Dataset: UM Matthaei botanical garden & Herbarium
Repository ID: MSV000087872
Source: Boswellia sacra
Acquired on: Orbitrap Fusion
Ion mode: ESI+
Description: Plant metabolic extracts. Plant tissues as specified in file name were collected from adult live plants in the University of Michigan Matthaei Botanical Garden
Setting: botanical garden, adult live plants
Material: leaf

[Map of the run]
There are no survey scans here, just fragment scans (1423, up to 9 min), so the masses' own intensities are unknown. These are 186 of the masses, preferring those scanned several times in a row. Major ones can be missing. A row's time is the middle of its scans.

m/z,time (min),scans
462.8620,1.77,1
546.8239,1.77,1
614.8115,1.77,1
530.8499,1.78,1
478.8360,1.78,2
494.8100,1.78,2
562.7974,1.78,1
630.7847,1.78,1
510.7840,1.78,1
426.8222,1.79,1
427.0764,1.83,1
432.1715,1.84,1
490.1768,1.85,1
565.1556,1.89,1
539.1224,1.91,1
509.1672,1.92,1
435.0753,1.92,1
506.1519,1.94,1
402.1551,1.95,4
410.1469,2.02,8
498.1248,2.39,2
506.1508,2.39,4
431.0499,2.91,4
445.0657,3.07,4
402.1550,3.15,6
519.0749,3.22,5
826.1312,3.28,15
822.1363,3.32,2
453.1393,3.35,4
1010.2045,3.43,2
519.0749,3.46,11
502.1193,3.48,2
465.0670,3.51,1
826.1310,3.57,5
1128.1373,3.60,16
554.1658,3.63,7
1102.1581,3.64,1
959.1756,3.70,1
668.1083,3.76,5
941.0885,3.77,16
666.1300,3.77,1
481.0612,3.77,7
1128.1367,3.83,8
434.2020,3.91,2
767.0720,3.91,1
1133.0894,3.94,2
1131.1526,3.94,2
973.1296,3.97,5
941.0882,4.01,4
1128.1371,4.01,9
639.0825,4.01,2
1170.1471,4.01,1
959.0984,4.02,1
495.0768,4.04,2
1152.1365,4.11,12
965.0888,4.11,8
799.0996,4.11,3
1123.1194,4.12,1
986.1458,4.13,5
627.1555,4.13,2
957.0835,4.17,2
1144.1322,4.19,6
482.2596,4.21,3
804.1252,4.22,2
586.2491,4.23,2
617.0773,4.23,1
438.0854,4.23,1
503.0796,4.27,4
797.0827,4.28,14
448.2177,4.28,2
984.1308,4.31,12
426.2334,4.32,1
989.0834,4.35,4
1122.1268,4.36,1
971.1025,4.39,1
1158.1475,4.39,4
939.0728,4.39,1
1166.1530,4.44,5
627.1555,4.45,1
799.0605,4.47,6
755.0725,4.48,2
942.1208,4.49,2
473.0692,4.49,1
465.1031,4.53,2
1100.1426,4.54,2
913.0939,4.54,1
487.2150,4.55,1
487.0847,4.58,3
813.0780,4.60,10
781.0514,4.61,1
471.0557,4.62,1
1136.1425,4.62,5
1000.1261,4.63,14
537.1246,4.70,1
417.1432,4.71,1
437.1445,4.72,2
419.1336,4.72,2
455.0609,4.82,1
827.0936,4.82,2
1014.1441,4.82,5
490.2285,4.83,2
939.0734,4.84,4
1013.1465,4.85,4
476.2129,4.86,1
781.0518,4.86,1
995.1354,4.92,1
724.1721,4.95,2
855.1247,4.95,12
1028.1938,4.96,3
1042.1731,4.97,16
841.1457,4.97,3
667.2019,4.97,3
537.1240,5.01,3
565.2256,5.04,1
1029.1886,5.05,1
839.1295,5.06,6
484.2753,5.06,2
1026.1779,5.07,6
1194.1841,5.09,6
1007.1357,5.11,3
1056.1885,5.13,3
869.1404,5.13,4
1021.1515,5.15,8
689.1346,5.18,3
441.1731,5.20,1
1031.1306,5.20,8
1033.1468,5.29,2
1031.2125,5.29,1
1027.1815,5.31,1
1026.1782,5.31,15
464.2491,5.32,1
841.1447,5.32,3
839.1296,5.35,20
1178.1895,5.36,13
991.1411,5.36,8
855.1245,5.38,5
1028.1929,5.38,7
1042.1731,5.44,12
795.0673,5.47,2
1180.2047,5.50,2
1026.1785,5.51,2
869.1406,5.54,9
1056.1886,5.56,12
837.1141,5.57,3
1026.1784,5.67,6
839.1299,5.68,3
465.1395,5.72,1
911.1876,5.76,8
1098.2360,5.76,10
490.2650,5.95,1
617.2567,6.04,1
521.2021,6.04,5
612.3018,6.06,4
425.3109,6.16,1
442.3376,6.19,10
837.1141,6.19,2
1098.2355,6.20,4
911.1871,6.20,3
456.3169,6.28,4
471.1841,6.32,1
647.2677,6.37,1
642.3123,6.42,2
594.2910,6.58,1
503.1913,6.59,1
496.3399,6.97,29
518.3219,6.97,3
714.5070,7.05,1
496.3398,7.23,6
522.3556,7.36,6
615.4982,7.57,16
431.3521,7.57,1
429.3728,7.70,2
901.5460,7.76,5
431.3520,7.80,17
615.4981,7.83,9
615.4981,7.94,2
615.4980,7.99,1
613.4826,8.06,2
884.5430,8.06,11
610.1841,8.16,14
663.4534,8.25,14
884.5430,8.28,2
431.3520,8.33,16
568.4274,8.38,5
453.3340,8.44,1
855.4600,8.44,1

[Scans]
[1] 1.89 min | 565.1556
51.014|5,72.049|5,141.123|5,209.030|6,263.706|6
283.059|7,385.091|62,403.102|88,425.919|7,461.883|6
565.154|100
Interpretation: [M+H]+ of C26H28O14; a weak lead is O=c1cc(-c2ccc(O)cc2)oc2cc(O)c(C3OCC(O)C(O)C3OC3OC(CO)C(O)C(O)C3O)c(O)c12 or something close to it.
Ranked candidates for C26H28O14 [M+H]+:
- O=c1cc(-c2ccc(O)cc2)oc2cc(O)c(C3OCC(O)C(O)C3OC3OC(CO)C(O)C(O)C3O)c(O)c12: 17%
- not listed: 83%
Assigned peaks:
- 209.030 C6H9O8+
- 385.091 C20H17O8+ loss of C6H12O6
- 403.102 C20H19O9+ loss of C6H10O5
- 565.154 C26H29O14+ precursor

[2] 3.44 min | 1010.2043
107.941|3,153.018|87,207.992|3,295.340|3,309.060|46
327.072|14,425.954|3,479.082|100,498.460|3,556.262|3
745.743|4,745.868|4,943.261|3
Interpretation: [2M+NH4]+ of C21H20O14; a weak lead is 3,4-di-O-galloylquinic acid, O=C(OC1CC(O)(C(=O)O)CC(O)C1OC(=O)c1cc(O)c(O)c(O)c1)c1cc(O)c(O)c(O)c1 or something close to it. This ion alone may not settle the call.
Assigned peaks:
- 153.018 C7H5O4+
- 309.060 C14H13O8+
- 327.072 C14H15O9+
- 479.082 C21H19O13+

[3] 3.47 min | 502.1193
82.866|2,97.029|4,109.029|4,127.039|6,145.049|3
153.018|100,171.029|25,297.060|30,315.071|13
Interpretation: Level 2: [3,4,5-trihydroxy-6-(3,4,5-trihydroxybenzoyl)oxyoxan-2-yl]methyl 3,4,5-trihydroxybenzoate | C20H20O14 | [M+NH4]+ | O=C(OCC1OC(OC(=O)c2cc(O)c(O)c(O)c2)C(O)C(O)C1O)c1cc(O)c(O)c(O)c1 Stereochemistry is not determined. Class: Phenylpropanoids and polyketides > Tannins.
Assigned peaks:
- 97.029 C5H5O2+
- 145.049 C6H9O4+
- 153.018 C7H5O4+
- 171.029 C7H7O5+
- 297.060 C13H13O8+
- 315.071 C13H15O9+ loss of C7H9NO5

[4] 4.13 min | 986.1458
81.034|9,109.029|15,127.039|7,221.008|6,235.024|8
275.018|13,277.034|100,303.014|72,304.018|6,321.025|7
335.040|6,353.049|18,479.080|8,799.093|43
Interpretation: [M+NH4]+ of C42H32O27; a weak lead is COC(=O)CC1C(=O)OC2C3COC(=O)c4cc(O)c(O)c(O)c4-c4c(cc(O)c(O)c4O)C(=O)OC2C(OC(=O)c2cc(O)c(O)c4c2C1C(O)C(=O)O4)C(OC(=O)c1cc(O)c(O)c(O)c1)O3 or something close to it. Class: Tannins.
Ranked candidates for C42H32O27 [M+NH4]+:
- COC(=O)CC1C(=O)OC2C3COC(=O)c4cc(O)c(O)c(O)c4-c4c(cc(O)c(O)c4O)C(=O)OC2C(OC(=O)c2cc(O)c(O)c4c2C1C(O)C(=O)O4)C(OC(=O)c1cc(O)c(O)c(O)c1)O3: 32%
- C=C1OC(C(=O)O)C(C(=CC(=O)O)C(=O)OC2C3COC(=O)c4cc(O)c(O)c(O)c4-c4c(cc(O)c(O)c4O)C(=O)OC2C(O)C(OC(=O)c2cc(O)c(O)c(O)c2)O3)c2c1cc(O)c(O)c2O: 6%
- O=COCC1C(=O)OC2C3COC(=O)c4cc(O)c(O)c(O)c4-c4c(cc(O)c(O)c4O)C(=O)COC2C(OC(=O)c2cc(O)c(O)c4c2C1C(O)C(=O)O4)C(OC(=O)c1cc(O)c(O)c(O)c1)O3: 4%
- not listed: 58%
Assigned peaks:
- 81.034 C5H5O+
- 109.029 C6H5O2+
- 235.024 C11H7O6+
- 275.018 C13H7O7+
- 277.034 C13H9O7+
- 321.025 C14H9O9+
- 335.040 C15H11O9+
- 353.049 C15H13O10+

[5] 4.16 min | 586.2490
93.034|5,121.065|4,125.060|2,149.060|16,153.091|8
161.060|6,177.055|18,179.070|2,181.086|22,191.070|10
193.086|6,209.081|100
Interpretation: [M+NH4]+ of C27H36O13; a weak lead is Citrusin B, COc1cc(C(O)C(CO)Oc2c(OC)cc(C=CCO)cc2OC)ccc1OC1OC(CO)C(O)C(O)C1O or something close to it.
Ranked candidates for C27H36O13 [M+NH4]+:
- Citrusin B, COc1cc(C(O)C(CO)Oc2c(OC)cc(C=CCO)cc2OC)ccc1OC1OC(CO)C(O)C(O)C1O: 30%
- Guaiacylglycerol beta-sinapyl ether 7-O-glucoside, COc1cc(C(OC2OC(CO)C(O)C(O)C2O)C(CO)Oc2c(OC)cc(C=CCO)cc2OC)ccc1O: 11%
- COc1cc(C(O)C(CO)Oc2c(OC)cc(C=CCOC3OC(CO)C(O)C(O)C3O)cc2OC)ccc1O: 3%
- not listed: 56%
Assigned peaks:
- 93.034 C6H5O+
- 149.060 C9H9O2+
- 153.091 C9H13O2+
- 161.060 C10H9O2+
- 177.055 C10H9O3+
- 181.086 C10H13O3+
- 191.070 C11H11O3+
- 193.086 C11H13O3+
- 209.081 C11H13O4+

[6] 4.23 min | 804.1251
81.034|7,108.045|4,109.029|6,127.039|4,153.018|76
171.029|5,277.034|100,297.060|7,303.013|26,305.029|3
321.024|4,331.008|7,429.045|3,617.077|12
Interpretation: [M+NH4]+ of C34H26O22; a weak lead is O=C(OC1OC2COC(=O)c3cc(O)c(O)c(O)c3-c3c(cc(O)c(O)c3O)C(=O)OC(C2O)C1OC(=O)c1cc(O)c(O)c(O)c1)c1cc(O)c(O)c(O)c1 or something close to it. Class: Tannins.
Assigned peaks:
- 81.034 C5H5O+
- 109.029 C6H5O2+
- 153.018 C7H5O4+
- 171.029 C7H7O5+
- 277.034 C13H9O7+
- 297.060 C13H13O8+
- 617.077 C27H21O17+ loss of C7H9NO5

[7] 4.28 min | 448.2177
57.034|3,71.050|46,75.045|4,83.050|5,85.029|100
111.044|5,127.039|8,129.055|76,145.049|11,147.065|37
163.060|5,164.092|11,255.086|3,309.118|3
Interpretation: [M+NH4]+ of C20H30O10; a weak lead is CC1OC(OC2C(O)C(CO)OC(OCCc3ccccc3)C2O)C(O)C(O)C1O or something close to it. Class: Organooxygen compounds.
Assigned peaks:
- 71.050 C4H7O+
- 75.045 C3H7O2+
- 83.050 C5H7O+
- 85.029 C4H5O2+
- 111.044 C6H7O2+
- 129.055 C6H9O3+
- 145.049 C6H9O4+
- 147.065 C6H11O4+
- 163.060 C6H11O5+
- 164.092 C6H14NO4+

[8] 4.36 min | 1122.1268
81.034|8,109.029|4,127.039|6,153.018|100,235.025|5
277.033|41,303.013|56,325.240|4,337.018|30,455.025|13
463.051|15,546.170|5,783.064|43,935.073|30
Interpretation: [M+NH4]+ of C48H32O31; a weak lead is O=C(OC1OC2COC(=O)c3cc(c(O)c(O)c3O)-c3c(cc(O)c(Oc4c(C(=O)O)cc(O)c(O)c4O)c3O)C(=O)OC2C2OC(=O)c3cc(O)c(O)c(O)c3-c3c(cc(O)c(O)c3O)C(=O)OC12)c1cc(O)c(O)c(O)c1 or something close to it. Class: Tannins.
Assigned peaks:
- 81.034 C5H5O+
- 109.029 C6H5O2+
- 153.018 C7H5O4+
- 235.025 C11H7O6+
- 277.033 C13H9O7+
- 337.018 C14H9O10+
- 455.025 C21H11O12+
- 463.051 C20H15O13+

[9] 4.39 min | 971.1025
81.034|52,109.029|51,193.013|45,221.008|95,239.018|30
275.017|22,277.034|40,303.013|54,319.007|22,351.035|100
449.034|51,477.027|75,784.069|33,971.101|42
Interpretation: [M+H]+ of C41H30O28; a weak lead is O=C(O)CC1(O)C(=O)OC2C3COC(=O)c4cc(O)c(O)c(O)c4-c4c(cc(O)c(O)c4O)C(=O)OC2C(OC(=O)c2cc(O)c(O)c4c2C1C(O)C(=O)O4)C(OC(=O)c1cc(O)c(O)c(O)c1)O3 or something close to it. Class: Tannins.
Assigned peaks:
- 81.034 C5H5O+
- 109.029 C6H5O2+
- 193.013 C9H5O5+
- 239.018 C10H7O7+
- 277.034 C13H9O7+
- 351.035 C15H11O10+
- 449.034 C19H13O13+
- 971.101 C41H31O28+ precursor

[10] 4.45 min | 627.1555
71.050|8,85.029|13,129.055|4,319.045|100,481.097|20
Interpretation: [M+H]+ of C27H30O17; a weak lead is CC1OC(Oc2c(-c3cc(O)c(O)c(O)c3)oc3cc(OC4OC(CO)C(O)C(O)C4O)cc(O)c3c2=O)C(O)C(O)C1O or something close to it. Class: Flavonoids.
Assigned peaks:
- 71.050 C4H7O+
- 85.029 C4H5O2+
- 319.045 C15H11O8+
- 481.097 C21H21O13+ loss of C6H10O4

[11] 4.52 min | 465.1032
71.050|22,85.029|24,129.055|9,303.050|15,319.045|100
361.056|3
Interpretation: Neutral formula C21H20O12 ([M+H]+); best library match Myricitrin, SMILES Oc1cc(O)cc2oc(-c3cc(O)c(O)c(O)c3)c(OC3OC(C)C(O)C(O)C3O)c(=O)c12. Regioisomers cannot be ruled out by MS2.
Assigned peaks:
- 71.050 C4H7O+
- 85.029 C4H5O2+
- 129.055 C6H9O3+
- 303.050 C15H11O7+ loss of C6H10O5
- 319.045 C15H11O8+ loss of C6H10O4
- 361.056 C17H13O9+ loss of C4H8O3

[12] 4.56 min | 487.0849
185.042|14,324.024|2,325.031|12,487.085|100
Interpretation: Elutes with scan 11, and together they fit one molecule, C21H20O12, as [M+H]+ there and [M+Na]+ here. Going by this scan only: [M+Na]+ of C21H20O12; a weak lead is Hyperoside, O=c1c(OC2OC(CO)C(O)C(O)C2O)c(-c2ccc(O)c(O)c2)oc2cc(O)cc(O)c12 or something close to it.
Assigned peaks:
- 185.042 C6H10NaO5+
- 324.024 C15H9NaO7+•
- 325.031 C15H10NaO7+ loss of C6H10O5
- 487.085 C21H20NaO12+ precursor

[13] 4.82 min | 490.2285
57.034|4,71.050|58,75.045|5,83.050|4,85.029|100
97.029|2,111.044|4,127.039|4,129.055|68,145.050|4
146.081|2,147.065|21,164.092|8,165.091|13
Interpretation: [M+NH4]+ of C22H32O11; a weak lead is Eugenol rutinoside, C=CCc1ccc(OC2OC(COC3OC(C)C(O)C(O)C3O)C(O)C(O)C2O)c(OC)c1 or something close to it.
Ranked candidates for C22H32O11 [M+NH4]+:
- Eugenol rutinoside, C=CCc1ccc(OC2OC(COC3OC(C)C(O)C(O)C3O)C(O)C(O)C2O)c(OC)c1: 35%
- not listed: 65%
Assigned peaks:
- 57.034 C3H5O+
- 71.050 C4H7O+
- 75.045 C3H7O2+
- 83.050 C5H7O+
- 85.029 C4H5O2+
- 111.044 C6H7O2+
- 129.055 C6H9O3+
- 147.065 C6H11O4+
- 164.092 C6H14NO4+
- 165.091 C10H13O2+

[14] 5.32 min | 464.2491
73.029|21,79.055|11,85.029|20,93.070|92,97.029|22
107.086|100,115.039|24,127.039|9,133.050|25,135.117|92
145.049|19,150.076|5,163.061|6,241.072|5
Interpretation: [M+NH4]+ of C21H34O10; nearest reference CC1(C)C2CC=C(COC3OC(COC4OCC(O)(CO)C4O)C(O)C(O)C3O)C1C2, or a close isomer. The isomer [(1S,5R)-6,6-Dimethylbicyclo[3.1.1]hept-2-en-2-yl]methyl 6-O-alpha-L-arabinopyranosyl-beta-D-glucopyranoside (CC1(C)C2CC=C(COC3OC(COC4OCC(O)C(O)C4O)C(O)C(O)C3O)C1C2) fits about as well. Compound class: Lipids and lipid-like molecules > Prenol lipids.
Assigned peaks:
- 73.029 C3H5O2+
- 79.055 C6H7+
- 85.029 C4H5O2+
- 93.070 C7H9+
- 97.029 C5H5O2+
- 107.086 C8H11+
- 115.039 C5H7O3+
- 133.050 C5H9O4+
- 135.117 C10H15+
- 145.049 C6H9O4+
- 150.076 C5H12NO4+
- 163.061 C6H11O5+
- 241.072 C11H13O6+

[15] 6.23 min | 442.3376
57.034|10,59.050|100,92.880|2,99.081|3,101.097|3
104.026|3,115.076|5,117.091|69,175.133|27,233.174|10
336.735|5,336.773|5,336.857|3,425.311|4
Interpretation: Likely PPG (7), CC(O)COC(C)COC(C)COC(C)COC(C)COC(C)COC(C)CO (C21H44O8, [M+NH4]+).
Ranked candidates for C21H44O8 [M+NH4]+:
- PPG (7), CC(O)COC(C)COC(C)COC(C)COC(C)COC(C)COC(C)CO: 86%
- CC(O)COCC(C)OCC(C)OCC(C)OCC(C)OCC(C)OCC(C)O: 3%
- not listed: 11%
Assigned peaks:
- 57.034 C3H5O+
- 59.050 C3H7O+
- 115.076 C6H11O2+
- 117.091 C6H13O2+
- 175.133 C9H19O3+
- 233.174 C12H25O4+
- 425.311 C21H45O8+ loss of NH3

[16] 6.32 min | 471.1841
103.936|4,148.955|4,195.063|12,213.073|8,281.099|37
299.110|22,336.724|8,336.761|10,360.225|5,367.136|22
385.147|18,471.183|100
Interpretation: Likely CC(O)CC(=O)OC(C)CC(=O)OC(C)CC(=O)OC(C)CC(=O)OC(C)CC(=O)O (C20H32O11, [M+Na]+). Class: Carboxylic acids and derivatives.
Ranked candidates for C20H32O11 [M+Na]+:
- CC(O)CC(=O)OC(C)CC(=O)OC(C)CC(=O)OC(C)CC(=O)OC(C)CC(=O)O: 77%
- not listed: 23%
Assigned peaks:
- 195.063 C8H12NaO4+
- 213.073 C8H14NaO5+
- 281.099 C12H18NaO6+ loss of C8H14O5
- 299.110 C12H20NaO7+ loss of C8H12O4
- 367.136 C16H24NaO8+ loss of C4H8O3
- 385.147 C16H26NaO9+ loss of C4H6O2
- 471.183 C20H32NaO11+ precursor

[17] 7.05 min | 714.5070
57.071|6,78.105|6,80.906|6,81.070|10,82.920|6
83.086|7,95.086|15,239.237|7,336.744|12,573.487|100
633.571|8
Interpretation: phosphatidylethanolamine; PE 34:3; C39H72NO8P; [M+H]+.
Assigned peaks:
- 57.071 C4H9+
- 81.070 C6H9+
- 83.086 C6H11+
- 95.086 C7H11+
- 239.237 C16H31O+
- 573.487 C37H65O4+ loss of C2H8NO4P

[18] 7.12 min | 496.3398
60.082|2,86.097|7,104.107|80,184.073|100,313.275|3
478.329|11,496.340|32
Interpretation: [M+H]+ of LPC 16:0, C24H50NO7P (rule-based lipid annotation). Branching and the place of the chain on the backbone are not determined.
Assigned peaks:
- 86.097 C5H12N+
- 104.107 C5H14NO+
- 184.073 C5H15NO4P+
- 478.329 C24H49NO6P+ loss of H2O
- 496.340 C24H51NO7P+ precursor

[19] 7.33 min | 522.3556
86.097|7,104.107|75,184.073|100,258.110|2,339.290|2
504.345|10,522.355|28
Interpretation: Lipid: LPC 18:1 (C26H52NO7P, [M+H]+).
Assigned peaks:
- 86.097 C5H12N+
- 104.107 C5H14NO+
- 184.073 C5H15NO4P+
- 504.345 C26H51NO6P+ loss of H2O
- 522.355 C26H53NO7P+ precursor

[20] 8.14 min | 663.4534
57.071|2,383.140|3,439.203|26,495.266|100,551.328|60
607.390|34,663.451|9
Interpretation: Level 2: Tris(2,4-di-tert-butylphenyl)phosphate | C42H63O4P | [M+H]+ | c1cc(C(C)(C)C)cc(C(C)(C)C)c1OP(=O)(Oc1ccc(C(C)(C)C)cc1C(C)(C)C)Oc1ccc(C(C)(C)C)cc1C(C)(C)C. Class: Organic phosphoric acids and derivatives.
Assigned peaks:
- 383.140 C22H24O4P+
- 439.203 C26H32O4P+
- 495.266 C30H40O4P+ loss of C12H24
- 551.328 C34H48O4P+ loss of C8H16
- 607.390 C38H56O4P+ loss of C4H8
- 663.451 C42H64O4P+ precursor

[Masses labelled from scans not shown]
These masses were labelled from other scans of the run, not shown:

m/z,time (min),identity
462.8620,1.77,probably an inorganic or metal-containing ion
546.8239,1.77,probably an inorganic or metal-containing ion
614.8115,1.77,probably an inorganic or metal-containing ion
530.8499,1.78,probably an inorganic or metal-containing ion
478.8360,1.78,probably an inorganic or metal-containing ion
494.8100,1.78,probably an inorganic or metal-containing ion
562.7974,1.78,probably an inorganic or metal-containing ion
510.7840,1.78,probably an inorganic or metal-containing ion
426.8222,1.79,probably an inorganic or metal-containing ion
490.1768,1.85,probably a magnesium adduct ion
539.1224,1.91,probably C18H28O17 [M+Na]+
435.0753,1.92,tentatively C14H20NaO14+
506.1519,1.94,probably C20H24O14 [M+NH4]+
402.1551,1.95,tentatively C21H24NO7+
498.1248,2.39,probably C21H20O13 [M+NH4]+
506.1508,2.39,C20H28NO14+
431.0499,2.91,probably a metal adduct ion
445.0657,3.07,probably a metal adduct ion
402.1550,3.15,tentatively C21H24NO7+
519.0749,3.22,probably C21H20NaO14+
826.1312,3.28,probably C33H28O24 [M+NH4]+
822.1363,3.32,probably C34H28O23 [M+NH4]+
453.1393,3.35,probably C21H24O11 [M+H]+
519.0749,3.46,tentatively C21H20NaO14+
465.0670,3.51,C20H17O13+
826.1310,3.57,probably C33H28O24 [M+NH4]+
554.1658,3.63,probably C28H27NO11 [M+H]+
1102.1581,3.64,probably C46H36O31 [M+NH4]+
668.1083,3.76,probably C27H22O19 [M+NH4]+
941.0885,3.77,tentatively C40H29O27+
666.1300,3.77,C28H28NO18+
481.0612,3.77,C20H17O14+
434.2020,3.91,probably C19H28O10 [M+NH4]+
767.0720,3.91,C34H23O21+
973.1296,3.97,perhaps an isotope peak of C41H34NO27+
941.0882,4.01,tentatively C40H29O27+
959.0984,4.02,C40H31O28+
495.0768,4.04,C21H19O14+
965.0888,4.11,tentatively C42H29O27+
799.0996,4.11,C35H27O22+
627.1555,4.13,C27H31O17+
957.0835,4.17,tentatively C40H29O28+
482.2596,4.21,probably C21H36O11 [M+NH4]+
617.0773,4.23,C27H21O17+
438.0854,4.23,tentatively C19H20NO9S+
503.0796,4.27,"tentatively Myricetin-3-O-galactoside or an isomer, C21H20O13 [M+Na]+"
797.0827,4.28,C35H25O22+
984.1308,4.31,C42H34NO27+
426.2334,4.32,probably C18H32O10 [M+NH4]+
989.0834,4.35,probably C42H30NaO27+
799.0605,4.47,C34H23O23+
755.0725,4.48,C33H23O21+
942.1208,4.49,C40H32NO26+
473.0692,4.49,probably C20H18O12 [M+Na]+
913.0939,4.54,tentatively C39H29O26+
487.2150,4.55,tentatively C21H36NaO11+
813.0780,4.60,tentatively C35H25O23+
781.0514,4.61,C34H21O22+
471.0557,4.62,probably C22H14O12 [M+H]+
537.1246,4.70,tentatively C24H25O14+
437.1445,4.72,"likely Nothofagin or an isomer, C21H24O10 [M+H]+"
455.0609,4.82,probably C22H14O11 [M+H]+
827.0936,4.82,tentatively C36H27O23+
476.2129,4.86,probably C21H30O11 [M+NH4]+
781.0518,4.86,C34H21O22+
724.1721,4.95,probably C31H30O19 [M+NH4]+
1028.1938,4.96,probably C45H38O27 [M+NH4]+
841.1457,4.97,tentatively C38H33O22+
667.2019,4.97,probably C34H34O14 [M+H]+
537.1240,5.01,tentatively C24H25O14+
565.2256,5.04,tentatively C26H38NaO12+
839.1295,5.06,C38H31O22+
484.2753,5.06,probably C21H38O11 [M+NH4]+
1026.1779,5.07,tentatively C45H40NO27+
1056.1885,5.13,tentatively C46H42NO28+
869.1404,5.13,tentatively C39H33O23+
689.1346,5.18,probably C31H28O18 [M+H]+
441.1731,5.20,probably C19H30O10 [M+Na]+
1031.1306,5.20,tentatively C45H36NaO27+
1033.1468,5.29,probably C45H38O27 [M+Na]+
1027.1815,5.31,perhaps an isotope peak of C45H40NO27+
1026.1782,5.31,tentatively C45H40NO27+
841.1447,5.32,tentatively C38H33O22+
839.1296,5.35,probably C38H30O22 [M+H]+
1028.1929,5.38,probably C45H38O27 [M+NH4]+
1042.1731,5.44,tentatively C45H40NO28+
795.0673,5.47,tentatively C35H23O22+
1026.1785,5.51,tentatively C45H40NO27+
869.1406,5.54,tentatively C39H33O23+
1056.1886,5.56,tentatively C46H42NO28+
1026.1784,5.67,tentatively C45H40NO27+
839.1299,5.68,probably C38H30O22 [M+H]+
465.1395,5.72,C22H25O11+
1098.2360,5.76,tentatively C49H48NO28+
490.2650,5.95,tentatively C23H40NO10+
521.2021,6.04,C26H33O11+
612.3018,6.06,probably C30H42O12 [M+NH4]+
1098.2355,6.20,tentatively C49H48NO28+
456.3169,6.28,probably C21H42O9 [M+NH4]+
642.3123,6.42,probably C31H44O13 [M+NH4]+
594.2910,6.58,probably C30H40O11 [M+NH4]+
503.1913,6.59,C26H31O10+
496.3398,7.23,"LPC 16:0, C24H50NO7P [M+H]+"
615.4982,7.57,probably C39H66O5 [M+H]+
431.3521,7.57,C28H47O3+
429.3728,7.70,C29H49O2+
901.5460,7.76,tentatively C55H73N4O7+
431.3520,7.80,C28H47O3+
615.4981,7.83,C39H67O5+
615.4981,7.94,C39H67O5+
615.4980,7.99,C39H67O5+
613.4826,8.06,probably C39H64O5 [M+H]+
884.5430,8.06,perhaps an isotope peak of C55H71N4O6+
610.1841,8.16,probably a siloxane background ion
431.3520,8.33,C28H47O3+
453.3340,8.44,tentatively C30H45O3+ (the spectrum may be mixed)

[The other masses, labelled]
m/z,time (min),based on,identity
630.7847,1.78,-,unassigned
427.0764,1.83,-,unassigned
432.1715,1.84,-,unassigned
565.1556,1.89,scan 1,"tentatively O=c1cc(-c2ccc(O)cc2)oc2cc(O)c(C3OCC(O)C(O)C3OC3OC(CO)C(O)C(O)C3O)c(O)c12 or an isomer, C26H28O14 [M+H]+"
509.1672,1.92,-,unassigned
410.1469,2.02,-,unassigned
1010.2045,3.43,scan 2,"tentatively 3,4-di-O-galloylquinic acid or an isomer, C21H20O14 [2M+NH4]+"
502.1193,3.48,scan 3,"putatively [3,4,5-trihydroxy-6-(3,4,5-trihydroxybenzoyl)oxyoxan-2-yl]methyl 3,4,5-trihydroxybenzoate or an isomer, C20H20O14 [M+NH4]+"
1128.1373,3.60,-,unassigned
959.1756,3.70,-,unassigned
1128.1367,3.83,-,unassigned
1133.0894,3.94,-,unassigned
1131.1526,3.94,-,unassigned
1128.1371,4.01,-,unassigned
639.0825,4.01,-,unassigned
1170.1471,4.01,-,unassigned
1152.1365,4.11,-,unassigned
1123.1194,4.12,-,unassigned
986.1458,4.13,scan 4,"tentatively COC(=O)CC1C(=O)OC2C3COC(=O)c4cc(O)c(O)c(O)c4-c4c(cc(O)c(O)c4O)C(=O)OC2C(OC(=O)c2cc(O)c(O)c4c2C1C(O)C(=O)O4)C(OC(=O)c1cc(O)c(O)c(O)c1)O3 or an isomer, C42H32O27 [M+NH4]+"
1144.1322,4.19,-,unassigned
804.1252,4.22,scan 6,"tentatively O=C(OC1OC2COC(=O)c3cc(O)c(O)c(O)c3-c3c(cc(O)c(O)c3O)C(=O)OC(C2O)C1OC(=O)c1cc(O)c(O)c(O)c1)c1cc(O)c(O)c(O)c1 or an isomer, C34H26O22 [M+NH4]+"
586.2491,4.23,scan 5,"tentatively Citrusin B or an isomer, C27H36O13 [M+NH4]+"
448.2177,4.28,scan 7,"tentatively CC1OC(OC2C(O)C(CO)OC(OCCc3ccccc3)C2O)C(O)C(O)C1O or an isomer, C20H30O10 [M+NH4]+"
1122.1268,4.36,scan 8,"tentatively O=C(OC1OC2COC(=O)c3cc(c(O)c(O)c3O)-c3c(cc(O)c(Oc4c(C(=O)O)cc(O)c(O)c4O)c3O)C(=O)OC2C2OC(=O)c3cc(O)c(O)c(O)c3-c3c(cc(O)c(O)c3O)C(=O)OC12)c1cc(O)c(O)c(O)c1 or an isomer, C48H32O31 [M+NH4]+"
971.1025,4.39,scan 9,"tentatively O=C(O)CC1(O)C(=O)OC2C3COC(=O)c4cc(O)c(O)c(O)c4-c4c(cc(O)c(O)c4O)C(=O)OC2C(OC(=O)c2cc(O)c(O)c4c2C1C(O)C(=O)O4)C(OC(=O)c1cc(O)c(O)c(O)c1)O3 or an isomer, C41H30O28 [M+H]+"
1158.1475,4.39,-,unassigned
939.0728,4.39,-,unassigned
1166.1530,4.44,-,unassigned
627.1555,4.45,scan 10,"tentatively CC1OC(Oc2c(-c3cc(O)c(O)c(O)c3)oc3cc(OC4OC(CO)C(O)C(O)C4O)cc(O)c3c2=O)C(O)C(O)C1O or an isomer, C27H30O17 [M+H]+"
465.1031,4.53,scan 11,"putatively Myricitrin or an isomer, C21H20O12 [M+H]+"
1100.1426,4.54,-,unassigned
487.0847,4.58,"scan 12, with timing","tentatively Hyperoside or an isomer, C21H20O12 [M+Na]+, though it may just be [M+Na]+ of the molecule that gives 465.1031 (putatively Myricitrin or an isomer)"
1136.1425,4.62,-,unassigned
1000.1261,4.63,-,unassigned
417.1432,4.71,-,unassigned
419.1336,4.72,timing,probably [M+H-H2O]+ of the molecule that gives 437.1445 (likely Nothofagin or an isomer)
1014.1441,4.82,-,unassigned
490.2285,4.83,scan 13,"tentatively Eugenol rutinoside or an isomer, C22H32O11 [M+NH4]+"
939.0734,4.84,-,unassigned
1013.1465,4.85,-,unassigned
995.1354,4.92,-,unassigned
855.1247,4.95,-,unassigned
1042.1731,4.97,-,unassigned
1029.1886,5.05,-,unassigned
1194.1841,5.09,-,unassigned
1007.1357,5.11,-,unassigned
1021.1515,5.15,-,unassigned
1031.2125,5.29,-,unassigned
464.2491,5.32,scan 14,"tentatively CC1(C)C2CC=C(COC3OC(COC4OCC(O)(CO)C4O)C(O)C(O)C3O)C1C2 or an isomer, C21H34O10 [M+NH4]+"
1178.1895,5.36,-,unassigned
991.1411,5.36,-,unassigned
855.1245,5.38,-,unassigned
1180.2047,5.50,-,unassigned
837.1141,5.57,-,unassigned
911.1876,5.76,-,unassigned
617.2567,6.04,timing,probably [M+Na]+ of the molecule that gives 612.3018 (C30H42O12)
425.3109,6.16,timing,"probably [M+H]+ of the molecule that gives 442.3376 (likely PPG (7)), usually a lab contaminant"
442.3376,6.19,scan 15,"likely PPG (7), C21H44O8 [M+NH4]+, usually a lab contaminant"
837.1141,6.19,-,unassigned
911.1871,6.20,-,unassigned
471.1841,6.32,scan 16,"likely CC(O)CC(=O)OC(C)CC(=O)OC(C)CC(=O)OC(C)CC(=O)OC(C)CC(=O)O, C20H32O11 [M+Na]+"
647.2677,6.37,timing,probably [M+Na]+ of the molecule that gives 642.3123 (C31H44O13)
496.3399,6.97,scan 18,"LPC 16:0, C24H50NO7P [M+H]+"
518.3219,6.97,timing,probably [M+Na]+ of the molecule that gives 496.3399 (LPC 16:0)
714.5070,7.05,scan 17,"PE 34:3, C39H72NO8P [M+H]+"
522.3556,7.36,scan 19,"LPC 18:1, C26H52NO7P [M+H]+"
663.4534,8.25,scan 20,"putatively Tris(2,4-di-tert-butylphenyl)phosphate, C42H63O4P [M+H]+, usually a lab contaminant"
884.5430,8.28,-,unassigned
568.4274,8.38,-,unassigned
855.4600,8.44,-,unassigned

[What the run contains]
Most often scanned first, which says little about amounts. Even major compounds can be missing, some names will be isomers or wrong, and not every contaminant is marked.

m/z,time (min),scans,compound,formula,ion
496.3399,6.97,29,LPC 16:0,C24H50NO7P,[M+H]+
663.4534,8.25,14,"putatively Tris(2,4-di-tert-butylphenyl)phosphate, usually a lab contaminant",C42H63O4P,[M+H]+
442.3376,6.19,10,"likely PPG (7), usually a lab contaminant",C21H44O8,[M+NH4]+
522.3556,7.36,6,LPC 18:1,C26H52NO7P,[M+H]+
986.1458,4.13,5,tentatively COC(=O)CC1C(=O)OC2C3COC(=O)c4cc(O)c(O)c(O)c4-c4c(cc(O)c(O)c4O)C(=O)OC2C(OC(=O)c2cc(O)c(O)c4c2C1C(O)C(=O)O4)C(OC(=O)c1cc(O)c(O)c(O)c1)O3 or an isomer,C42H32O27,[M+NH4]+
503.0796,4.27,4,tentatively Myricetin-3-O-galactoside or an isomer,C21H20O13,[M+Na]+
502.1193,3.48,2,"putatively [3,4,5-trihydroxy-6-(3,4,5-trihydroxybenzoyl)oxyoxan-2-yl]methyl 3,4,5-trihydroxybenzoate or an isomer",C20H20O14,[M+NH4]+
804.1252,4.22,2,tentatively O=C(OC1OC2COC(=O)c3cc(O)c(O)c(O)c3-c3c(cc(O)c(O)c3O)C(=O)OC(C2O)C1OC(=O)c1cc(O)c(O)c(O)c1)c1cc(O)c(O)c(O)c1 or an isomer,C34H26O22,[M+NH4]+
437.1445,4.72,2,likely Nothofagin or an isomer,C21H24O10,[M+H]+
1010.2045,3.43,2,"tentatively 3,4-di-O-galloylquinic acid or an isomer",C21H20O14,[2M+NH4]+
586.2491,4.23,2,tentatively Citrusin B or an isomer,C27H36O13,[M+NH4]+
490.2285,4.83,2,tentatively Eugenol rutinoside or an isomer,C22H32O11,[M+NH4]+
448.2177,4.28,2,tentatively CC1OC(OC2C(O)C(CO)OC(OCCc3ccccc3)C2O)C(O)C(O)C1O or an isomer,C20H30O10,[M+NH4]+
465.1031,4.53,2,putatively Myricitrin or an isomer,C21H20O12,[M+H]+
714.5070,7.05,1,PE 34:3,C39H72NO8P,[M+H]+
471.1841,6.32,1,likely CC(O)CC(=O)OC(C)CC(=O)OC(C)CC(=O)OC(C)CC(=O)OC(C)CC(=O)O,C20H32O11,[M+Na]+
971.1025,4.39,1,tentatively O=C(O)CC1(O)C(=O)OC2C3COC(=O)c4cc(O)c(O)c(O)c4-c4c(cc(O)c(O)c4O)C(=O)OC2C(OC(=O)c2cc(O)c(O)c4c2C1C(O)C(=O)O4)C(OC(=O)c1cc(O)c(O)c(O)c1)O3 or an isomer,C41H30O28,[M+H]+
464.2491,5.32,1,tentatively CC1(C)C2CC=C(COC3OC(COC4OCC(O)(CO)C4O)C(O)C(O)C3O)C1C2 or an isomer,C21H34O10,[M+NH4]+
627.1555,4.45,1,tentatively CC1OC(Oc2c(-c3cc(O)c(O)c(O)c3)oc3cc(OC4OC(CO)C(O)C(O)C4O)cc(O)c3c2=O)C(O)C(O)C1O or an isomer,C27H30O17,[M+H]+
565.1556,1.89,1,tentatively O=c1cc(-c2ccc(O)cc2)oc2cc(O)c(C3OCC(O)C(O)C3OC3OC(CO)C(O)C(O)C3O)c(O)c12 or an isomer,C26H28O14,[M+H]+
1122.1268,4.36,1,tentatively O=C(OC1OC2COC(=O)c3cc(c(O)c(O)c3O)-c3c(cc(O)c(Oc4c(C(=O)O)cc(O)c(O)c4O)c3O)C(=O)OC2C2OC(=O)c3cc(O)c(O)c(O)c3-c3c(cc(O)c(O)c3O)C(=O)OC12)c1cc(O)c(O)c(O)c1 or an isomer,C48H32O31,[M+NH4]+